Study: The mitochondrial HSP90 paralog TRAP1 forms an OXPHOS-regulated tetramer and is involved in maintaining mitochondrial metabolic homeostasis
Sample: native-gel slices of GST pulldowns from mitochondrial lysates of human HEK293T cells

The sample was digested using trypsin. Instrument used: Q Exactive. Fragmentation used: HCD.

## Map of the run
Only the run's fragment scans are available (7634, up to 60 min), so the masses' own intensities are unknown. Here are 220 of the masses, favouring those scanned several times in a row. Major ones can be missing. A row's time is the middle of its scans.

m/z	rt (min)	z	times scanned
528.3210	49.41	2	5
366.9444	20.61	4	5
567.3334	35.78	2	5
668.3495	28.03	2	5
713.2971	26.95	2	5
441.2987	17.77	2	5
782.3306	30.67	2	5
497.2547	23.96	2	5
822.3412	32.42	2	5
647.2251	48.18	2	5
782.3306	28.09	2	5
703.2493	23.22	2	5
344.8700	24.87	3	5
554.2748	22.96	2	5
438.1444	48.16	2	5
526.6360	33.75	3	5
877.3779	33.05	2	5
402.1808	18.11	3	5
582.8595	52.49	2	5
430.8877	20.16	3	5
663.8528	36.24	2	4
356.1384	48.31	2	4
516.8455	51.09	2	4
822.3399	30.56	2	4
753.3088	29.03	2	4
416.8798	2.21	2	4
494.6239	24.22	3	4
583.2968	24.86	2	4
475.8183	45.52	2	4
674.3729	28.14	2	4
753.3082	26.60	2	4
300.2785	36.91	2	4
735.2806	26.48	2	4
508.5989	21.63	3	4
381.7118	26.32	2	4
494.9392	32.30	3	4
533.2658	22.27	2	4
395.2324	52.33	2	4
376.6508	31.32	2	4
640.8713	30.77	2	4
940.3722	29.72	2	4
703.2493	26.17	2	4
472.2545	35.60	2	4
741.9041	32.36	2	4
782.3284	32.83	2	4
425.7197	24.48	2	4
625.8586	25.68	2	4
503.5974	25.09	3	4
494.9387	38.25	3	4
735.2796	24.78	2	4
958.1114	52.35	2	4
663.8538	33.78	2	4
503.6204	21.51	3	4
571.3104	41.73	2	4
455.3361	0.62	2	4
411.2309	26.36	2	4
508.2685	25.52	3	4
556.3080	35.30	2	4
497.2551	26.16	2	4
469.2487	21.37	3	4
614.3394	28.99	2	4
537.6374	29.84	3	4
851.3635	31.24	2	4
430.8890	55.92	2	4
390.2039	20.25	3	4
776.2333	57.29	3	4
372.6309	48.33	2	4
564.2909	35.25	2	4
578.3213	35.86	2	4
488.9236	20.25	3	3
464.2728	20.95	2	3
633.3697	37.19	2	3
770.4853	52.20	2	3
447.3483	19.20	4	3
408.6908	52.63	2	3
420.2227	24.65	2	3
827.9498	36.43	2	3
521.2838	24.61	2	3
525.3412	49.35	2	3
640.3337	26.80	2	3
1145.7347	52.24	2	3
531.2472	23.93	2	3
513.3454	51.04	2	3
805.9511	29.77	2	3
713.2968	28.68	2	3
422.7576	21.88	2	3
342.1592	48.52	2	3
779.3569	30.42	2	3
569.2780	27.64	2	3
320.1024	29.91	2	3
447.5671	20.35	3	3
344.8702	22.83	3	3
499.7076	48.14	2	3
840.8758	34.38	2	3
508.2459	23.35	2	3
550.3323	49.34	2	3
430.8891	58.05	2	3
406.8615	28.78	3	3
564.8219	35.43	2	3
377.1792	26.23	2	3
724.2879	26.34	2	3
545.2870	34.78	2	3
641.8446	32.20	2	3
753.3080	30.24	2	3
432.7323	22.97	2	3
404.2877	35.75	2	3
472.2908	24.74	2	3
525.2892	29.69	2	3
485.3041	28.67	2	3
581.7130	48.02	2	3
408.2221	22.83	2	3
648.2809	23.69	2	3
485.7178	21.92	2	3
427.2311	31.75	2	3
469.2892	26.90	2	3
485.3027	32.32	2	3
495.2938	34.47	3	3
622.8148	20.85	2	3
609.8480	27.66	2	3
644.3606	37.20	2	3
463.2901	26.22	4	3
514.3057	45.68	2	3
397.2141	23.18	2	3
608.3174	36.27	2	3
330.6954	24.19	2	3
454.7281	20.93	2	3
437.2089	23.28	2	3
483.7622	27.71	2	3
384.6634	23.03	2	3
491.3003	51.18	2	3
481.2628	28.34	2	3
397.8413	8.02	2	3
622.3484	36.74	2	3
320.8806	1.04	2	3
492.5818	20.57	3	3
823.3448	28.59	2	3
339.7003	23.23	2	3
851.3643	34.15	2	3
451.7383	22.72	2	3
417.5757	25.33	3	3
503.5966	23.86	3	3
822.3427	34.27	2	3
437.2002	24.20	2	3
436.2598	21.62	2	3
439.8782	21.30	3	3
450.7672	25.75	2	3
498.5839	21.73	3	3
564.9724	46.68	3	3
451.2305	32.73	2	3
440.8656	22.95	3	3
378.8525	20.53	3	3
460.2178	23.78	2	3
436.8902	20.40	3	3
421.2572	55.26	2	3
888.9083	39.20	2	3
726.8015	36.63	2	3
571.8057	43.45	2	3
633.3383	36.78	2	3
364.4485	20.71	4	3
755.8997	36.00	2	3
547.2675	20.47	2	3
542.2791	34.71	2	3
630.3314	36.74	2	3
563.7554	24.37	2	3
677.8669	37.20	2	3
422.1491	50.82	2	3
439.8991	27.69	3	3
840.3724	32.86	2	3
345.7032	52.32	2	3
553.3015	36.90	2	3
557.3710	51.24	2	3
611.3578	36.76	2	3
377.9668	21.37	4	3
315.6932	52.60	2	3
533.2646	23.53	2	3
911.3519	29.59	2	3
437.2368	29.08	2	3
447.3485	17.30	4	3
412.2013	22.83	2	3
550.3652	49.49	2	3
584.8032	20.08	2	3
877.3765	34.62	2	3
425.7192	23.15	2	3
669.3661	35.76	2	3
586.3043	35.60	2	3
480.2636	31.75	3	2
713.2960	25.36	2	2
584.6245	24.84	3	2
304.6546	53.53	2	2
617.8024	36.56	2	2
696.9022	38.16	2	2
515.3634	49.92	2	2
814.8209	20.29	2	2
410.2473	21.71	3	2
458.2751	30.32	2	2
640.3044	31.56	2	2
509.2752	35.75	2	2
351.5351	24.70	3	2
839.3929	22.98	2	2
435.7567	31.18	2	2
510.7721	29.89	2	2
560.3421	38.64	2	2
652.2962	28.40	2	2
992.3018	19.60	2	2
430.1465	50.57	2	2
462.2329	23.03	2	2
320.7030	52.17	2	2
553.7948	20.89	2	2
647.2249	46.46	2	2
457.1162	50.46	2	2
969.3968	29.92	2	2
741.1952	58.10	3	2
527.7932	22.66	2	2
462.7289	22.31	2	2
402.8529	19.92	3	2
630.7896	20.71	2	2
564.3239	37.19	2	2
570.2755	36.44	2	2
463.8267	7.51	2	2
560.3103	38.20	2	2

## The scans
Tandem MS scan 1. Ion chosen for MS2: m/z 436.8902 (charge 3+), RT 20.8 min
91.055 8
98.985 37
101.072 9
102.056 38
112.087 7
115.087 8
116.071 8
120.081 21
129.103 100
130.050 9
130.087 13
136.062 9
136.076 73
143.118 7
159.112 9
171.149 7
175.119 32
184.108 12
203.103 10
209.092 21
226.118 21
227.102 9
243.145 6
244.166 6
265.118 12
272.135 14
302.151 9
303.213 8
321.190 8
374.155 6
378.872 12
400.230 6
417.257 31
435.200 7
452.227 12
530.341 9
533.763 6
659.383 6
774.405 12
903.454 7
Annotated peaks: y1 175.119, y2 303.213, y3 417.257, y4 530.341, y5 659.383, y6 774.405, y7 903.454, y7++ 452.227, y8++ 533.763, b2 243.145, y3-NH3 400.230, y5-H2O++ 321.190, b2-NH3 226.118, imm. E 102.056, imm. R-NH3 112.087, imm. Y 136.076
Hits:
1) NKYEDEINKR | near certain

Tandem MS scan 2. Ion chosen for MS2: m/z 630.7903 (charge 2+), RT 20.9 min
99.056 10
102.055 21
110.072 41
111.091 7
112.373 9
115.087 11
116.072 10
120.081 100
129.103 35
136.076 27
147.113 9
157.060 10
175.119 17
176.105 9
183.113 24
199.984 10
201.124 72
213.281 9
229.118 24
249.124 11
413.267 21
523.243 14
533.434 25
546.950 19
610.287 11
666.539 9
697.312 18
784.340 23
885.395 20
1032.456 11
Annotated peaks: y1 175.119, y5 523.243, y6 610.287, y7 697.312, y8 784.340, y9 885.395, y10 1032.456, b2 229.118, a1 102.055, a2 201.124, int(FT) 249.124, imm. F 120.081
Hits:
1) EVFTSSSSSSSR | near certain

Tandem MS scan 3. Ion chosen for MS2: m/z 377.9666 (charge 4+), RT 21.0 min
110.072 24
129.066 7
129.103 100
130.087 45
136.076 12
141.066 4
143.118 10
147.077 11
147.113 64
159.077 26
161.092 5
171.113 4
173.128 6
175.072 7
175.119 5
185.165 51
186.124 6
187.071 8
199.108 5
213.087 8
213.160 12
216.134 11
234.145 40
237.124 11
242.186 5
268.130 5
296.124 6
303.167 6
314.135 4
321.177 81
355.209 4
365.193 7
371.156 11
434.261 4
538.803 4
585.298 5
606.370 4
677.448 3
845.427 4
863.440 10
Annotated peaks: y1 147.113, y2 234.145, y3 321.177, y3++ 161.092, y4 434.261, b2 213.160, y1-H2O 129.103, y1-NH3 130.087, y2-H2O 216.134, y3-H2O 303.167, a2 185.165, int(TG-H2O) 141.066, int(GI-CO) 143.118, int(SS-CO) 147.077, int(TG) 159.077, int(GI) 171.113, int(SS) 175.072, int(PD) 213.087, int(LK) 242.186, int(PDT-H2O) 296.124, int(PDT) 314.135, int(QVH) 365.193, int(PDTG) 371.156, imm. H 110.072
Hits:
1) VLKQVHPDTGISSK | very likely

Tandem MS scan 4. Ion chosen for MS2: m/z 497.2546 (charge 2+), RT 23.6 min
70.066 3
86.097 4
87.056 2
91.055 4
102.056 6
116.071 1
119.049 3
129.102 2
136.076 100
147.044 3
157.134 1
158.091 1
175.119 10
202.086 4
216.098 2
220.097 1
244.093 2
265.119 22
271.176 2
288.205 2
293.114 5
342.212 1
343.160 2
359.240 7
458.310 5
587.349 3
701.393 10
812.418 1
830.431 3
Annotated peaks: y1 175.119, y2 288.205, y3 359.240, y4 458.310, y5 587.349, y6 701.393, y7 830.431, b2 293.114, y1-NH3 158.091, y2-NH3 271.176, y3-NH3 342.212, y7-H2O 812.418, a2 265.119, int(EN-CO) 216.098, int(EN) 244.093, int(NEV) 343.160, imm. L/I 86.097, imm. N 87.056, imm. E 102.056, imm. Y 136.076
Hits:
1) YENEVALR | near certain

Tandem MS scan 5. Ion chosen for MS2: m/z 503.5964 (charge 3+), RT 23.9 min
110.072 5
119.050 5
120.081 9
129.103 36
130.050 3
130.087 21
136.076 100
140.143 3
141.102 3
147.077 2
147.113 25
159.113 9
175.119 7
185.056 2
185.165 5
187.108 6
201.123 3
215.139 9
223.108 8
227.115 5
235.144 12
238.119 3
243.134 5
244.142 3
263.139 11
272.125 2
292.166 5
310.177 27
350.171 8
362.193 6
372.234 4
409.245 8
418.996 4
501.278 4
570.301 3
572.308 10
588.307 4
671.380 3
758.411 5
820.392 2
Annotated peaks: y1 147.113, y2 310.177, y3 409.245, y4 572.308, y5 671.380, y6 758.411, b2 244.142, b3 372.234, b4 501.278, b5 588.307, y1-H2O 129.103, y1-NH3 130.087, y2-H2O 292.166, y2-NH3++ 147.077, b2-NH3 227.115, b5-H2O 570.301, b7-H2O 820.392, int(SV-CO) 159.113, int(SV) 187.108, int(VY-CO) 235.144, int(VY) 263.139, int(YSV) 350.171, imm. Y 136.076
Hits:
1) SRKESYSVYVYK | near certain

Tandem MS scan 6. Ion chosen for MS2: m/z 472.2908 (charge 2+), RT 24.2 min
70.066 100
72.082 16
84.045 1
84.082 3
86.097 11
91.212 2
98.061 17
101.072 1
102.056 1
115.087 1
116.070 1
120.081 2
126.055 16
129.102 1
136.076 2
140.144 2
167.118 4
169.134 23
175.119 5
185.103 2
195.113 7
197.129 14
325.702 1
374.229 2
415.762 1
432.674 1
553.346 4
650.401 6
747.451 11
Annotated peaks: y1 175.119, y5 553.346, y6 650.401, y6++ 325.702, y7 747.451, y7++ 374.229, b2 197.129, a2 169.134, int(PP-CO) 167.118, int(PP) 195.113, imm. P 70.066, imm. V 72.082, imm. L/I 86.097
Hits:
1) VPPPPPIAR | very likely

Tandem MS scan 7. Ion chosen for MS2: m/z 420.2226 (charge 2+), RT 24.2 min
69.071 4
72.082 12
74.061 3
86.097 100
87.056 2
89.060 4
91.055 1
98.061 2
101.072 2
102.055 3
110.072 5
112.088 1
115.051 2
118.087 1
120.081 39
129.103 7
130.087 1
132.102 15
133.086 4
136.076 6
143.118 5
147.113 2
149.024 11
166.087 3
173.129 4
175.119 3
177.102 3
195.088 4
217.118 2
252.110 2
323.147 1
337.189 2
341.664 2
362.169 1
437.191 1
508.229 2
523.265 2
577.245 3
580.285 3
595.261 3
Annotated peaks: y1 132.102, b2 195.088, b3 252.110, b4 323.147, b6 437.191, b7 508.229, b8 595.261, b8-H2O 577.245, int(GG-CO) 87.056, int(GG) 115.051, imm. L/I 86.097, imm. H 110.072
Hits:
1) GHGAGGASIL | very likely

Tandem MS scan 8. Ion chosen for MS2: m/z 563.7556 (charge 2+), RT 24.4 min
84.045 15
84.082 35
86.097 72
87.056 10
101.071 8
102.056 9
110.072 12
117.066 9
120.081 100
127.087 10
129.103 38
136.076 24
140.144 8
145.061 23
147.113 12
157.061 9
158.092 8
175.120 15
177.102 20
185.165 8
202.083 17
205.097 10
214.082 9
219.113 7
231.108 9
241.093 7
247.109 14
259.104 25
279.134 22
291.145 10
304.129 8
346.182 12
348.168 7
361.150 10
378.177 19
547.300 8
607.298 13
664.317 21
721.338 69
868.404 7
Annotated peaks: y1 175.120, y4 346.182, y7 607.298, y8 664.317, y9 721.338, y10 868.404, b2 145.061, b3 202.083, b4 259.104, y1-NH3 158.092, b4-H2O 241.093, a2 117.066, a4 231.108, int(GF-CO) 177.102, int(GF) 205.097, imm. F 120.081
Hits:
1) SGGGFGGGGFGGGR | near certain

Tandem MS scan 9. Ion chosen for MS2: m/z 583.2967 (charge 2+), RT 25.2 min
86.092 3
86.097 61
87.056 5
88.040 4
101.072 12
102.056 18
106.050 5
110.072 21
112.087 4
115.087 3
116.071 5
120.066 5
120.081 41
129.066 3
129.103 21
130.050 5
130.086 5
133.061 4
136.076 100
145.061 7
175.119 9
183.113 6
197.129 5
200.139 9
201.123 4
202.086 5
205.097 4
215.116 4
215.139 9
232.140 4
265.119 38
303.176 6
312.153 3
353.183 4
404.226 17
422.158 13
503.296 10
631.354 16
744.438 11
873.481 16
Annotated peaks: y1 175.119, y2 232.140, y3 303.176, y4 404.226, y5 503.296, y6 631.354, y7 744.438, y8 873.481, b3 422.158, y2-NH3 215.116, a2 265.119, int(AG) 129.066, int(VT-H2O) 183.113, int(VT) 201.123, imm. L/I 86.097, imm. Q 101.072, imm. E 102.056, imm. R-NH3 112.087, imm. Y 136.076
Hits:
1) YEELQVTAGR | near certain

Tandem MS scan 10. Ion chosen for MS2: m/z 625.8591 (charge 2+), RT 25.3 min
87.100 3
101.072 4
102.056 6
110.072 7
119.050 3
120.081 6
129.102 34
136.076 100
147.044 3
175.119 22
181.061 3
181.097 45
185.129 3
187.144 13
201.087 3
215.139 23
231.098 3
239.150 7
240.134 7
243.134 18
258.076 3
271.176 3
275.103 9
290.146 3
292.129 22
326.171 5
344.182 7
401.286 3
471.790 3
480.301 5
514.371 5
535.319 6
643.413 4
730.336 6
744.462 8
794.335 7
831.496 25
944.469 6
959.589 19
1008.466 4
Annotated peaks: y1 175.119, y3 401.286, y4 514.371, y5 643.413, y6 744.462, y7 831.496, y8 959.589, y8++ 480.301, b2 292.129, y2-NH3 271.176, y9-H2O++ 535.319, b2-NH3 275.103, int(EL-CO) 215.139, int(TE) 231.098, int(EL) 243.134, int(TEL-H2O) 326.171, int(TEL) 344.182, imm. Q 101.072, imm. E 102.056, imm. Y 136.076
Hits:
1) YQKSTELLIR | near certain

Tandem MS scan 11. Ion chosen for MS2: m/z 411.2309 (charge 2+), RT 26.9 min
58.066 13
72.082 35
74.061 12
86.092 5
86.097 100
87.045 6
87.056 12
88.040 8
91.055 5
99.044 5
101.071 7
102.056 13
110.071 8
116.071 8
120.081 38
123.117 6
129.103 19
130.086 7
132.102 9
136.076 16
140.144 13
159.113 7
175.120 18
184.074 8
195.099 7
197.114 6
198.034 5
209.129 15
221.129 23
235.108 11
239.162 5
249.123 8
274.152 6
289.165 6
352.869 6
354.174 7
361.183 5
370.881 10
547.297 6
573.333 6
Annotated peaks: y1 175.120, y3 361.183, y5 573.333, b2 249.123, a1 74.061, a2 221.129, imm. V 72.082, imm. L/I 86.097, imm. E 102.056, imm. F 120.081
Hits:
1) TFLVGER | likely

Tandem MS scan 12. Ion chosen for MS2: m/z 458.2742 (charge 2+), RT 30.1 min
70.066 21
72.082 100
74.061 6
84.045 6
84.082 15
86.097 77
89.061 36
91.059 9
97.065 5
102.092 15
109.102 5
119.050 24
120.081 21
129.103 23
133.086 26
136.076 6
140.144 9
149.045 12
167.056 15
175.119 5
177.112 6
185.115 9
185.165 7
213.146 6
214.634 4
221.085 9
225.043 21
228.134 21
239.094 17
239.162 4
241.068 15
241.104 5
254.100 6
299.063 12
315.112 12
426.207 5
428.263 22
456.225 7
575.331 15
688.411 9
Annotated peaks: y1 175.119, y4 428.263, y4++ 214.634, y5 575.331, y6 688.411, b3 228.134, imm. P 70.066, imm. V 72.082, imm. L/I 86.097, imm. F 120.081
Hits:
1) AGVIFPVGR | very likely

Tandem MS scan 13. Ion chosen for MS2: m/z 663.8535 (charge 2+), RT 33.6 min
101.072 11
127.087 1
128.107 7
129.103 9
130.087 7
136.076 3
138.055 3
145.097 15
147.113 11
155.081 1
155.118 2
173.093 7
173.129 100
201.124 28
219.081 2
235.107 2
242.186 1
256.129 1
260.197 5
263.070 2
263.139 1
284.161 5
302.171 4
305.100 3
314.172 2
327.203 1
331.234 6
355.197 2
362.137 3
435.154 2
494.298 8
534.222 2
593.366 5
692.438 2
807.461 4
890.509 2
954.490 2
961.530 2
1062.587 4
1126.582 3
Annotated peaks: y1 147.113, y2 260.197, y3 331.234, y4 494.298, y5 593.366, y6 692.438, y7 807.461, y8 954.490, y10 1126.582, b2 201.124, b3 302.171, y1-H2O 129.103, y1-NH3 130.087, y2-H2O 242.186, y9-CH4SO 961.530, y10-CH4SO 1062.587, b3-H2O 284.161, b4-H2O 355.197, a2 173.129, int(TA-CO) 145.097, int(TA-H2O) 155.081, int(TA) 173.093, int(AM(+15.99)) 219.081, int(YA) 235.107, int(M(+15.99)D) 263.070, int(VY) 263.139, int(DVV) 314.172, int(M(+15.99)DV) 362.137, int(TAM(+15.99)D) 435.154, imm. Y 136.076
Hits:
1) TVTAM(+15.99)DVVYALK | near certain

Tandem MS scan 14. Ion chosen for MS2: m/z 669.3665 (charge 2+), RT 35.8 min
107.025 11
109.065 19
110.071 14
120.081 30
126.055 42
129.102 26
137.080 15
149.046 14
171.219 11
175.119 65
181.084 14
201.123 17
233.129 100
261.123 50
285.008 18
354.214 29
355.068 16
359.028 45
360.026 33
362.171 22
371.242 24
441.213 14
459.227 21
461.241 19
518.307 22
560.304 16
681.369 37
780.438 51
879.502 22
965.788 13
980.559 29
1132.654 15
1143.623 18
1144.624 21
Annotated peaks: y1 175.119, y3 371.242, y4 518.307, y5 681.369, y6 780.438, y7 879.502, y8 980.559, y9 1143.623, b4 459.227, y3-NH3 354.214, b4-H2O 441.213, int(PYT) 362.171, int(PYTV) 461.241, int(PYTVV) 560.304, imm. F 120.081, y9 13C 1144.624
Hits:
1) PPYTVVYFPVR | near certain

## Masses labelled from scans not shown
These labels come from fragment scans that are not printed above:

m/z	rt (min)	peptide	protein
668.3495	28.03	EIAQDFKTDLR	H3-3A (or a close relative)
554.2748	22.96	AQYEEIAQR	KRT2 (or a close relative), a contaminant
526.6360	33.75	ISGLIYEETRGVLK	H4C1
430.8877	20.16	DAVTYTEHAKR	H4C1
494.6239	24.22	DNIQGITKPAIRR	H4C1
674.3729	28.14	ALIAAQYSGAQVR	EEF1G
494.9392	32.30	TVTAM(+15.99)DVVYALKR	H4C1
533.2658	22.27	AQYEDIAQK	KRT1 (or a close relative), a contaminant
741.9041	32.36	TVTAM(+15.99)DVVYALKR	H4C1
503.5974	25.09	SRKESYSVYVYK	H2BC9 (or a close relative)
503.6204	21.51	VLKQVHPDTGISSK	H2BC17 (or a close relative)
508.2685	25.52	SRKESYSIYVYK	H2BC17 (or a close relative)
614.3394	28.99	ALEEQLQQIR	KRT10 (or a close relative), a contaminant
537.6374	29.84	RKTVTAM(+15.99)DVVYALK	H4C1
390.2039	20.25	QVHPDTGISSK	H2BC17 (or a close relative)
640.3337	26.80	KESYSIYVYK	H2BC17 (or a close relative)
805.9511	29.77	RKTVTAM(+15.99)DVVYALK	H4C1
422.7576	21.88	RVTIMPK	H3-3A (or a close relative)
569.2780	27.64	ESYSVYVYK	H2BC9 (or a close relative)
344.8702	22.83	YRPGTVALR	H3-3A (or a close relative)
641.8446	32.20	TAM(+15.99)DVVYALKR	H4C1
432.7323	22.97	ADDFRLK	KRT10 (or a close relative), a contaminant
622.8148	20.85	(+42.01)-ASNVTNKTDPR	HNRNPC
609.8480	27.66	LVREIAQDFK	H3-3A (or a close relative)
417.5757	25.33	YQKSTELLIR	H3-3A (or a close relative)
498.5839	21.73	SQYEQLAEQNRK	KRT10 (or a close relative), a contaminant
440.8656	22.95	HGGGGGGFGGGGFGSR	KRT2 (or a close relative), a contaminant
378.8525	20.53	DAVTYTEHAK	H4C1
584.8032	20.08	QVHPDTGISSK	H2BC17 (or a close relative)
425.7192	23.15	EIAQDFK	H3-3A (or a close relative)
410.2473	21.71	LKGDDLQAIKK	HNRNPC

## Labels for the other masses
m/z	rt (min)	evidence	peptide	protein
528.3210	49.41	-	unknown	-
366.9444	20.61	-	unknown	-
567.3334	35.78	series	probably a PEG-type polymer or detergent, one of a series with steps of C2H4O	-
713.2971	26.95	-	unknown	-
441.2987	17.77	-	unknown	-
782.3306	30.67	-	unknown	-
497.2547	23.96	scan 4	YENEVALR	KRT10 (or a close relative), a contaminant
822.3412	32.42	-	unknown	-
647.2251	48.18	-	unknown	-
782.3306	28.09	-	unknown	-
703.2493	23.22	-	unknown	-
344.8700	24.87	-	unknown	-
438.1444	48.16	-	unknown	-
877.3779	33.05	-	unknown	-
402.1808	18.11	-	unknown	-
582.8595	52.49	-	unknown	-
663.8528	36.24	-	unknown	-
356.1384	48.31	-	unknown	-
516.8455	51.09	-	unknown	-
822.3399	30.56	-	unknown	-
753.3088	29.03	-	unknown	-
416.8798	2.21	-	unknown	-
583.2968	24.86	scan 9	YEELQVTAGR	KRT6A (or a close relative), a contaminant
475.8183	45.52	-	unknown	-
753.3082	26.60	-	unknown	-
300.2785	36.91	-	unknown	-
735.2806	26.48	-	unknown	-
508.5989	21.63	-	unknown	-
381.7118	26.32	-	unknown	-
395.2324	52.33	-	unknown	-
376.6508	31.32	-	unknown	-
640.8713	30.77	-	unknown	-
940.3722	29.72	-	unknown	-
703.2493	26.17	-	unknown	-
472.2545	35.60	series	probably a PEG-type polymer or detergent, one of a series with steps of C2H4O	-
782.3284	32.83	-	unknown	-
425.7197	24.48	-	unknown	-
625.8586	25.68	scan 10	YQKSTELLIR	H3-3A (or a close relative)
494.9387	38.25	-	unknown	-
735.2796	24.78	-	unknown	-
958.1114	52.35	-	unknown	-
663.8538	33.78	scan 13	TVTAM(+15.99)DVVYALK	H4C1
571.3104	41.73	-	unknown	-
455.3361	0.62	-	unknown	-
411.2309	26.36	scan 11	TFLVGER (uncertain)	EEF1G, if the peptide is right
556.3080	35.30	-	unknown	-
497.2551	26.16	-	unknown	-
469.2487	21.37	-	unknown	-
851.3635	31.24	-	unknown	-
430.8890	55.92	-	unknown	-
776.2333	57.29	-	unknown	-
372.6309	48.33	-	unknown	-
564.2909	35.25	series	probably a PEG-type polymer or detergent, one of a series with steps of C2H4O	-
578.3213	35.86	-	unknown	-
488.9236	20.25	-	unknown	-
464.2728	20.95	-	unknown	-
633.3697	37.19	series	probably a PEG-type polymer or detergent, one of a series with steps of C2H4O	-
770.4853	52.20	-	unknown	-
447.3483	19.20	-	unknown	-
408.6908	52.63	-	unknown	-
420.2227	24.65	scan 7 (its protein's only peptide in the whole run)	GHGAGGASIL	AMY2A (or a close relative) (rests on one peptide)
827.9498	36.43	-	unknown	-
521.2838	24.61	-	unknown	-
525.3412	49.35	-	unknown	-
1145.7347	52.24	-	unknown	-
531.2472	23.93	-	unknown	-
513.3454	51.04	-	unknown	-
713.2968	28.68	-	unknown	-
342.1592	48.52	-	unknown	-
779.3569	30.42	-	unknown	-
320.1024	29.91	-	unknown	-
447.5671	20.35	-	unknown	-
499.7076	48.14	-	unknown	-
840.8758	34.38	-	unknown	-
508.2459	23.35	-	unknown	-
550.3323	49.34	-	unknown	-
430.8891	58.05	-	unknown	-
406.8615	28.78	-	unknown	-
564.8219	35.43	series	probably a PEG-type polymer or detergent, one of a series with steps of C2H4O	-
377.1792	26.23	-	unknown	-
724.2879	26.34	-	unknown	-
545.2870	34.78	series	probably a PEG-type polymer or detergent, one of a series with steps of C2H4O	-
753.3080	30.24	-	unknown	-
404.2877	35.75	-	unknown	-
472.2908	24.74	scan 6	VPPPPPIAR	HNRNPC
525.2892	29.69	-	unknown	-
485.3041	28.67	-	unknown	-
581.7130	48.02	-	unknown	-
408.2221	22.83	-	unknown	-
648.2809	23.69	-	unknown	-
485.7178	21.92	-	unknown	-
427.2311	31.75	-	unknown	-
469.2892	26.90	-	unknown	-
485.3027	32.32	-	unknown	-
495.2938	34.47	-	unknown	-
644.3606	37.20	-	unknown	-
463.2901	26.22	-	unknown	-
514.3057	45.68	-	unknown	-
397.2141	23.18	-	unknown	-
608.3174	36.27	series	probably a PEG-type polymer or detergent, one of a series with steps of C2H4O	-
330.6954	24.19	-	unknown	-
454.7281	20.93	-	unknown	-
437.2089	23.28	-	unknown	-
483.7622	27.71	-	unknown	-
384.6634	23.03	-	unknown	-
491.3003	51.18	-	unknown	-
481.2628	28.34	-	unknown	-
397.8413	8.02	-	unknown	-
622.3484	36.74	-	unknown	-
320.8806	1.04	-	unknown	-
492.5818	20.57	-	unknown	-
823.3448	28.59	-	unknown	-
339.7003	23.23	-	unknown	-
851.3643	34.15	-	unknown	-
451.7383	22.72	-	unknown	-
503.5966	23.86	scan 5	SRKESYSVYVYK	H2BC9 (or a close relative)
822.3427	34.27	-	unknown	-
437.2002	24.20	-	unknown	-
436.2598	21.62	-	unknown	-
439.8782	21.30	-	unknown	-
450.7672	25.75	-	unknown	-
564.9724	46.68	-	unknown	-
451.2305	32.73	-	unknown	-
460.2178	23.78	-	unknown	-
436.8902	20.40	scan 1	NKYEDEINKR	KRT1 (or a close relative), a contaminant
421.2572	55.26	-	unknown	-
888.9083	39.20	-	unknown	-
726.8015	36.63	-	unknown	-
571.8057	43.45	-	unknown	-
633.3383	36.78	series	probably a PEG-type polymer or detergent, one of a series with steps of C2H4O	-
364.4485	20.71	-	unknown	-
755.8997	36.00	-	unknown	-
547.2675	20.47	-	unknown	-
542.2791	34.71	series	probably a PEG-type polymer or detergent, one of a series with steps of C2H4O	-
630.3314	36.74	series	probably a PEG-type polymer or detergent, one of a series with steps of C2H4O	-
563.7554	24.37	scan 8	SGGGFGGGGFGGGR	KRT2 (or a close relative), a contaminant
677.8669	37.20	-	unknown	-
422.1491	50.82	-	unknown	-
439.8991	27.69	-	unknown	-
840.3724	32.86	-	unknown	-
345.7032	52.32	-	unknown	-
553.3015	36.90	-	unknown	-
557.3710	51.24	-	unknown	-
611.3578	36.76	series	probably a PEG-type polymer or detergent, one of a series with steps of C2H4O	-
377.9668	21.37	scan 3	VLKQVHPDTGISSK	H2BC17 (or a close relative)
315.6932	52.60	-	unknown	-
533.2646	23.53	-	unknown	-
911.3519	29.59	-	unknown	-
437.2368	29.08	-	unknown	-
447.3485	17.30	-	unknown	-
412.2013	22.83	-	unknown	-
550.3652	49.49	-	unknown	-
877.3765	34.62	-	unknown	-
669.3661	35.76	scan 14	PPYTVVYFPVR	GSTP1
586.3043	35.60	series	probably a PEG-type polymer or detergent, one of a series with steps of C2H4O	-
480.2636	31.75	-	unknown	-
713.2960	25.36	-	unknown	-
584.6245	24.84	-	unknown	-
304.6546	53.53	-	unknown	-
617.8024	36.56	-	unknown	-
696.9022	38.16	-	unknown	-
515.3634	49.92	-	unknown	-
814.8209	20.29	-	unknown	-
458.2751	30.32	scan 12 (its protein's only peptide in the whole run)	AGVIFPVGR	MACROH2A1 (or a close relative) (rests on one peptide)
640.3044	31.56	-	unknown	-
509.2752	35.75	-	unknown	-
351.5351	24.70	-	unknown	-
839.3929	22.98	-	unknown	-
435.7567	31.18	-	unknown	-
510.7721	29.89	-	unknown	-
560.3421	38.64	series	probably a PEG-type polymer or detergent, one of a series with steps of C2H4O	-
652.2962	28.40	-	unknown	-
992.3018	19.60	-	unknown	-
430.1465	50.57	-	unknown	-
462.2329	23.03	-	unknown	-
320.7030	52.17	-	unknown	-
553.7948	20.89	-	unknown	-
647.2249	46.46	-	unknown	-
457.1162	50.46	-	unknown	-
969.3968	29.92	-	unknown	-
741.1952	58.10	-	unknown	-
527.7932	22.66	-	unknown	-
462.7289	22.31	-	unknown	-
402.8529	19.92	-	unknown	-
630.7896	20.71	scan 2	EVFTSSSSSSSR	KRT16 (or a close relative), a contaminant
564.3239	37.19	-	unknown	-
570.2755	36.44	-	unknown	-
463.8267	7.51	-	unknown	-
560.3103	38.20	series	probably a PEG-type polymer or detergent, one of a series with steps of C2H4O	-

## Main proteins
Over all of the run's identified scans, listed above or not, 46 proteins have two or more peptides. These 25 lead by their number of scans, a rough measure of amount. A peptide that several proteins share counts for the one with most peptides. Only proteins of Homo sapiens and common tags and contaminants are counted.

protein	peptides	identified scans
Histone H4 (H4C1, P62805)	15	69
Histone H3.3 (H3-3A, P84243) (or a close relative)	13	62
Trypsin (P00761, Sus scrofa), a common contaminant	2	47
Histone H2B type 1-O (H2BC17, P23527) (or a close relative)	12	44
Keratin, type I cytoskeletal 10 (KRT10, P13645), a common contaminant	21	37
Keratin, type II cytoskeletal 1 (KRT1, P04264), a common contaminant	20	33
Keratin, type II cytoskeletal 2 epidermal (KRT2, P35908), a common contaminant	20	30
Elongation factor 1-gamma (EEF1G, P26641)	14	29
Histone H2A type 1-C (H2AC6, Q93077) (or a close relative)	5	25
Keratin, type I cytoskeletal 9 (KRT9, P35527), a common contaminant	16	22
Histone H1.2 (H1-2, P16403)	12	16
Heterogeneous nuclear ribonucleoproteins C1/C2 (HNRNPC, P07910)	12	15
Heterogeneous nuclear ribonucleoproteins A2/B1 (HNRNPA2B1, P22626)	12	15
Heterogeneous nuclear ribonucleoprotein A1 (HNRNPA1, P09651)	10	14
Endoplasmin (HSP90B1, P14625)	11	13
Histone H2B type 1-H (H2BC9, Q93079) (or a close relative)	3	13
Keratin, type I cytoskeletal 16 (KRT16, P08779), a common contaminant	11	12
Heterogeneous nuclear ribonucleoprotein A3 (HNRNPA3, P51991)	9	9
Keratin, type II cytoskeletal 5 (KRT5, P13647), a common contaminant	6	6
Keratin, type II cytoskeletal 6A (KRT6A, P02538) (or a close relative), a common contaminant	5	6
X-ray repair cross-complementing protein 6 (XRCC6, P12956)	5	6
Elongation factor 1-beta (EEF1B2, P24534)	4	5
Single-stranded DNA-binding protein, mitochondrial (SSBP1, Q04837)	4	5
Hornerin (HRNR, Q86YZ3), a common contaminant	3	5
Heat shock protein HSP 90-beta (HSP90AB1, P08238) (or a close relative)	2	5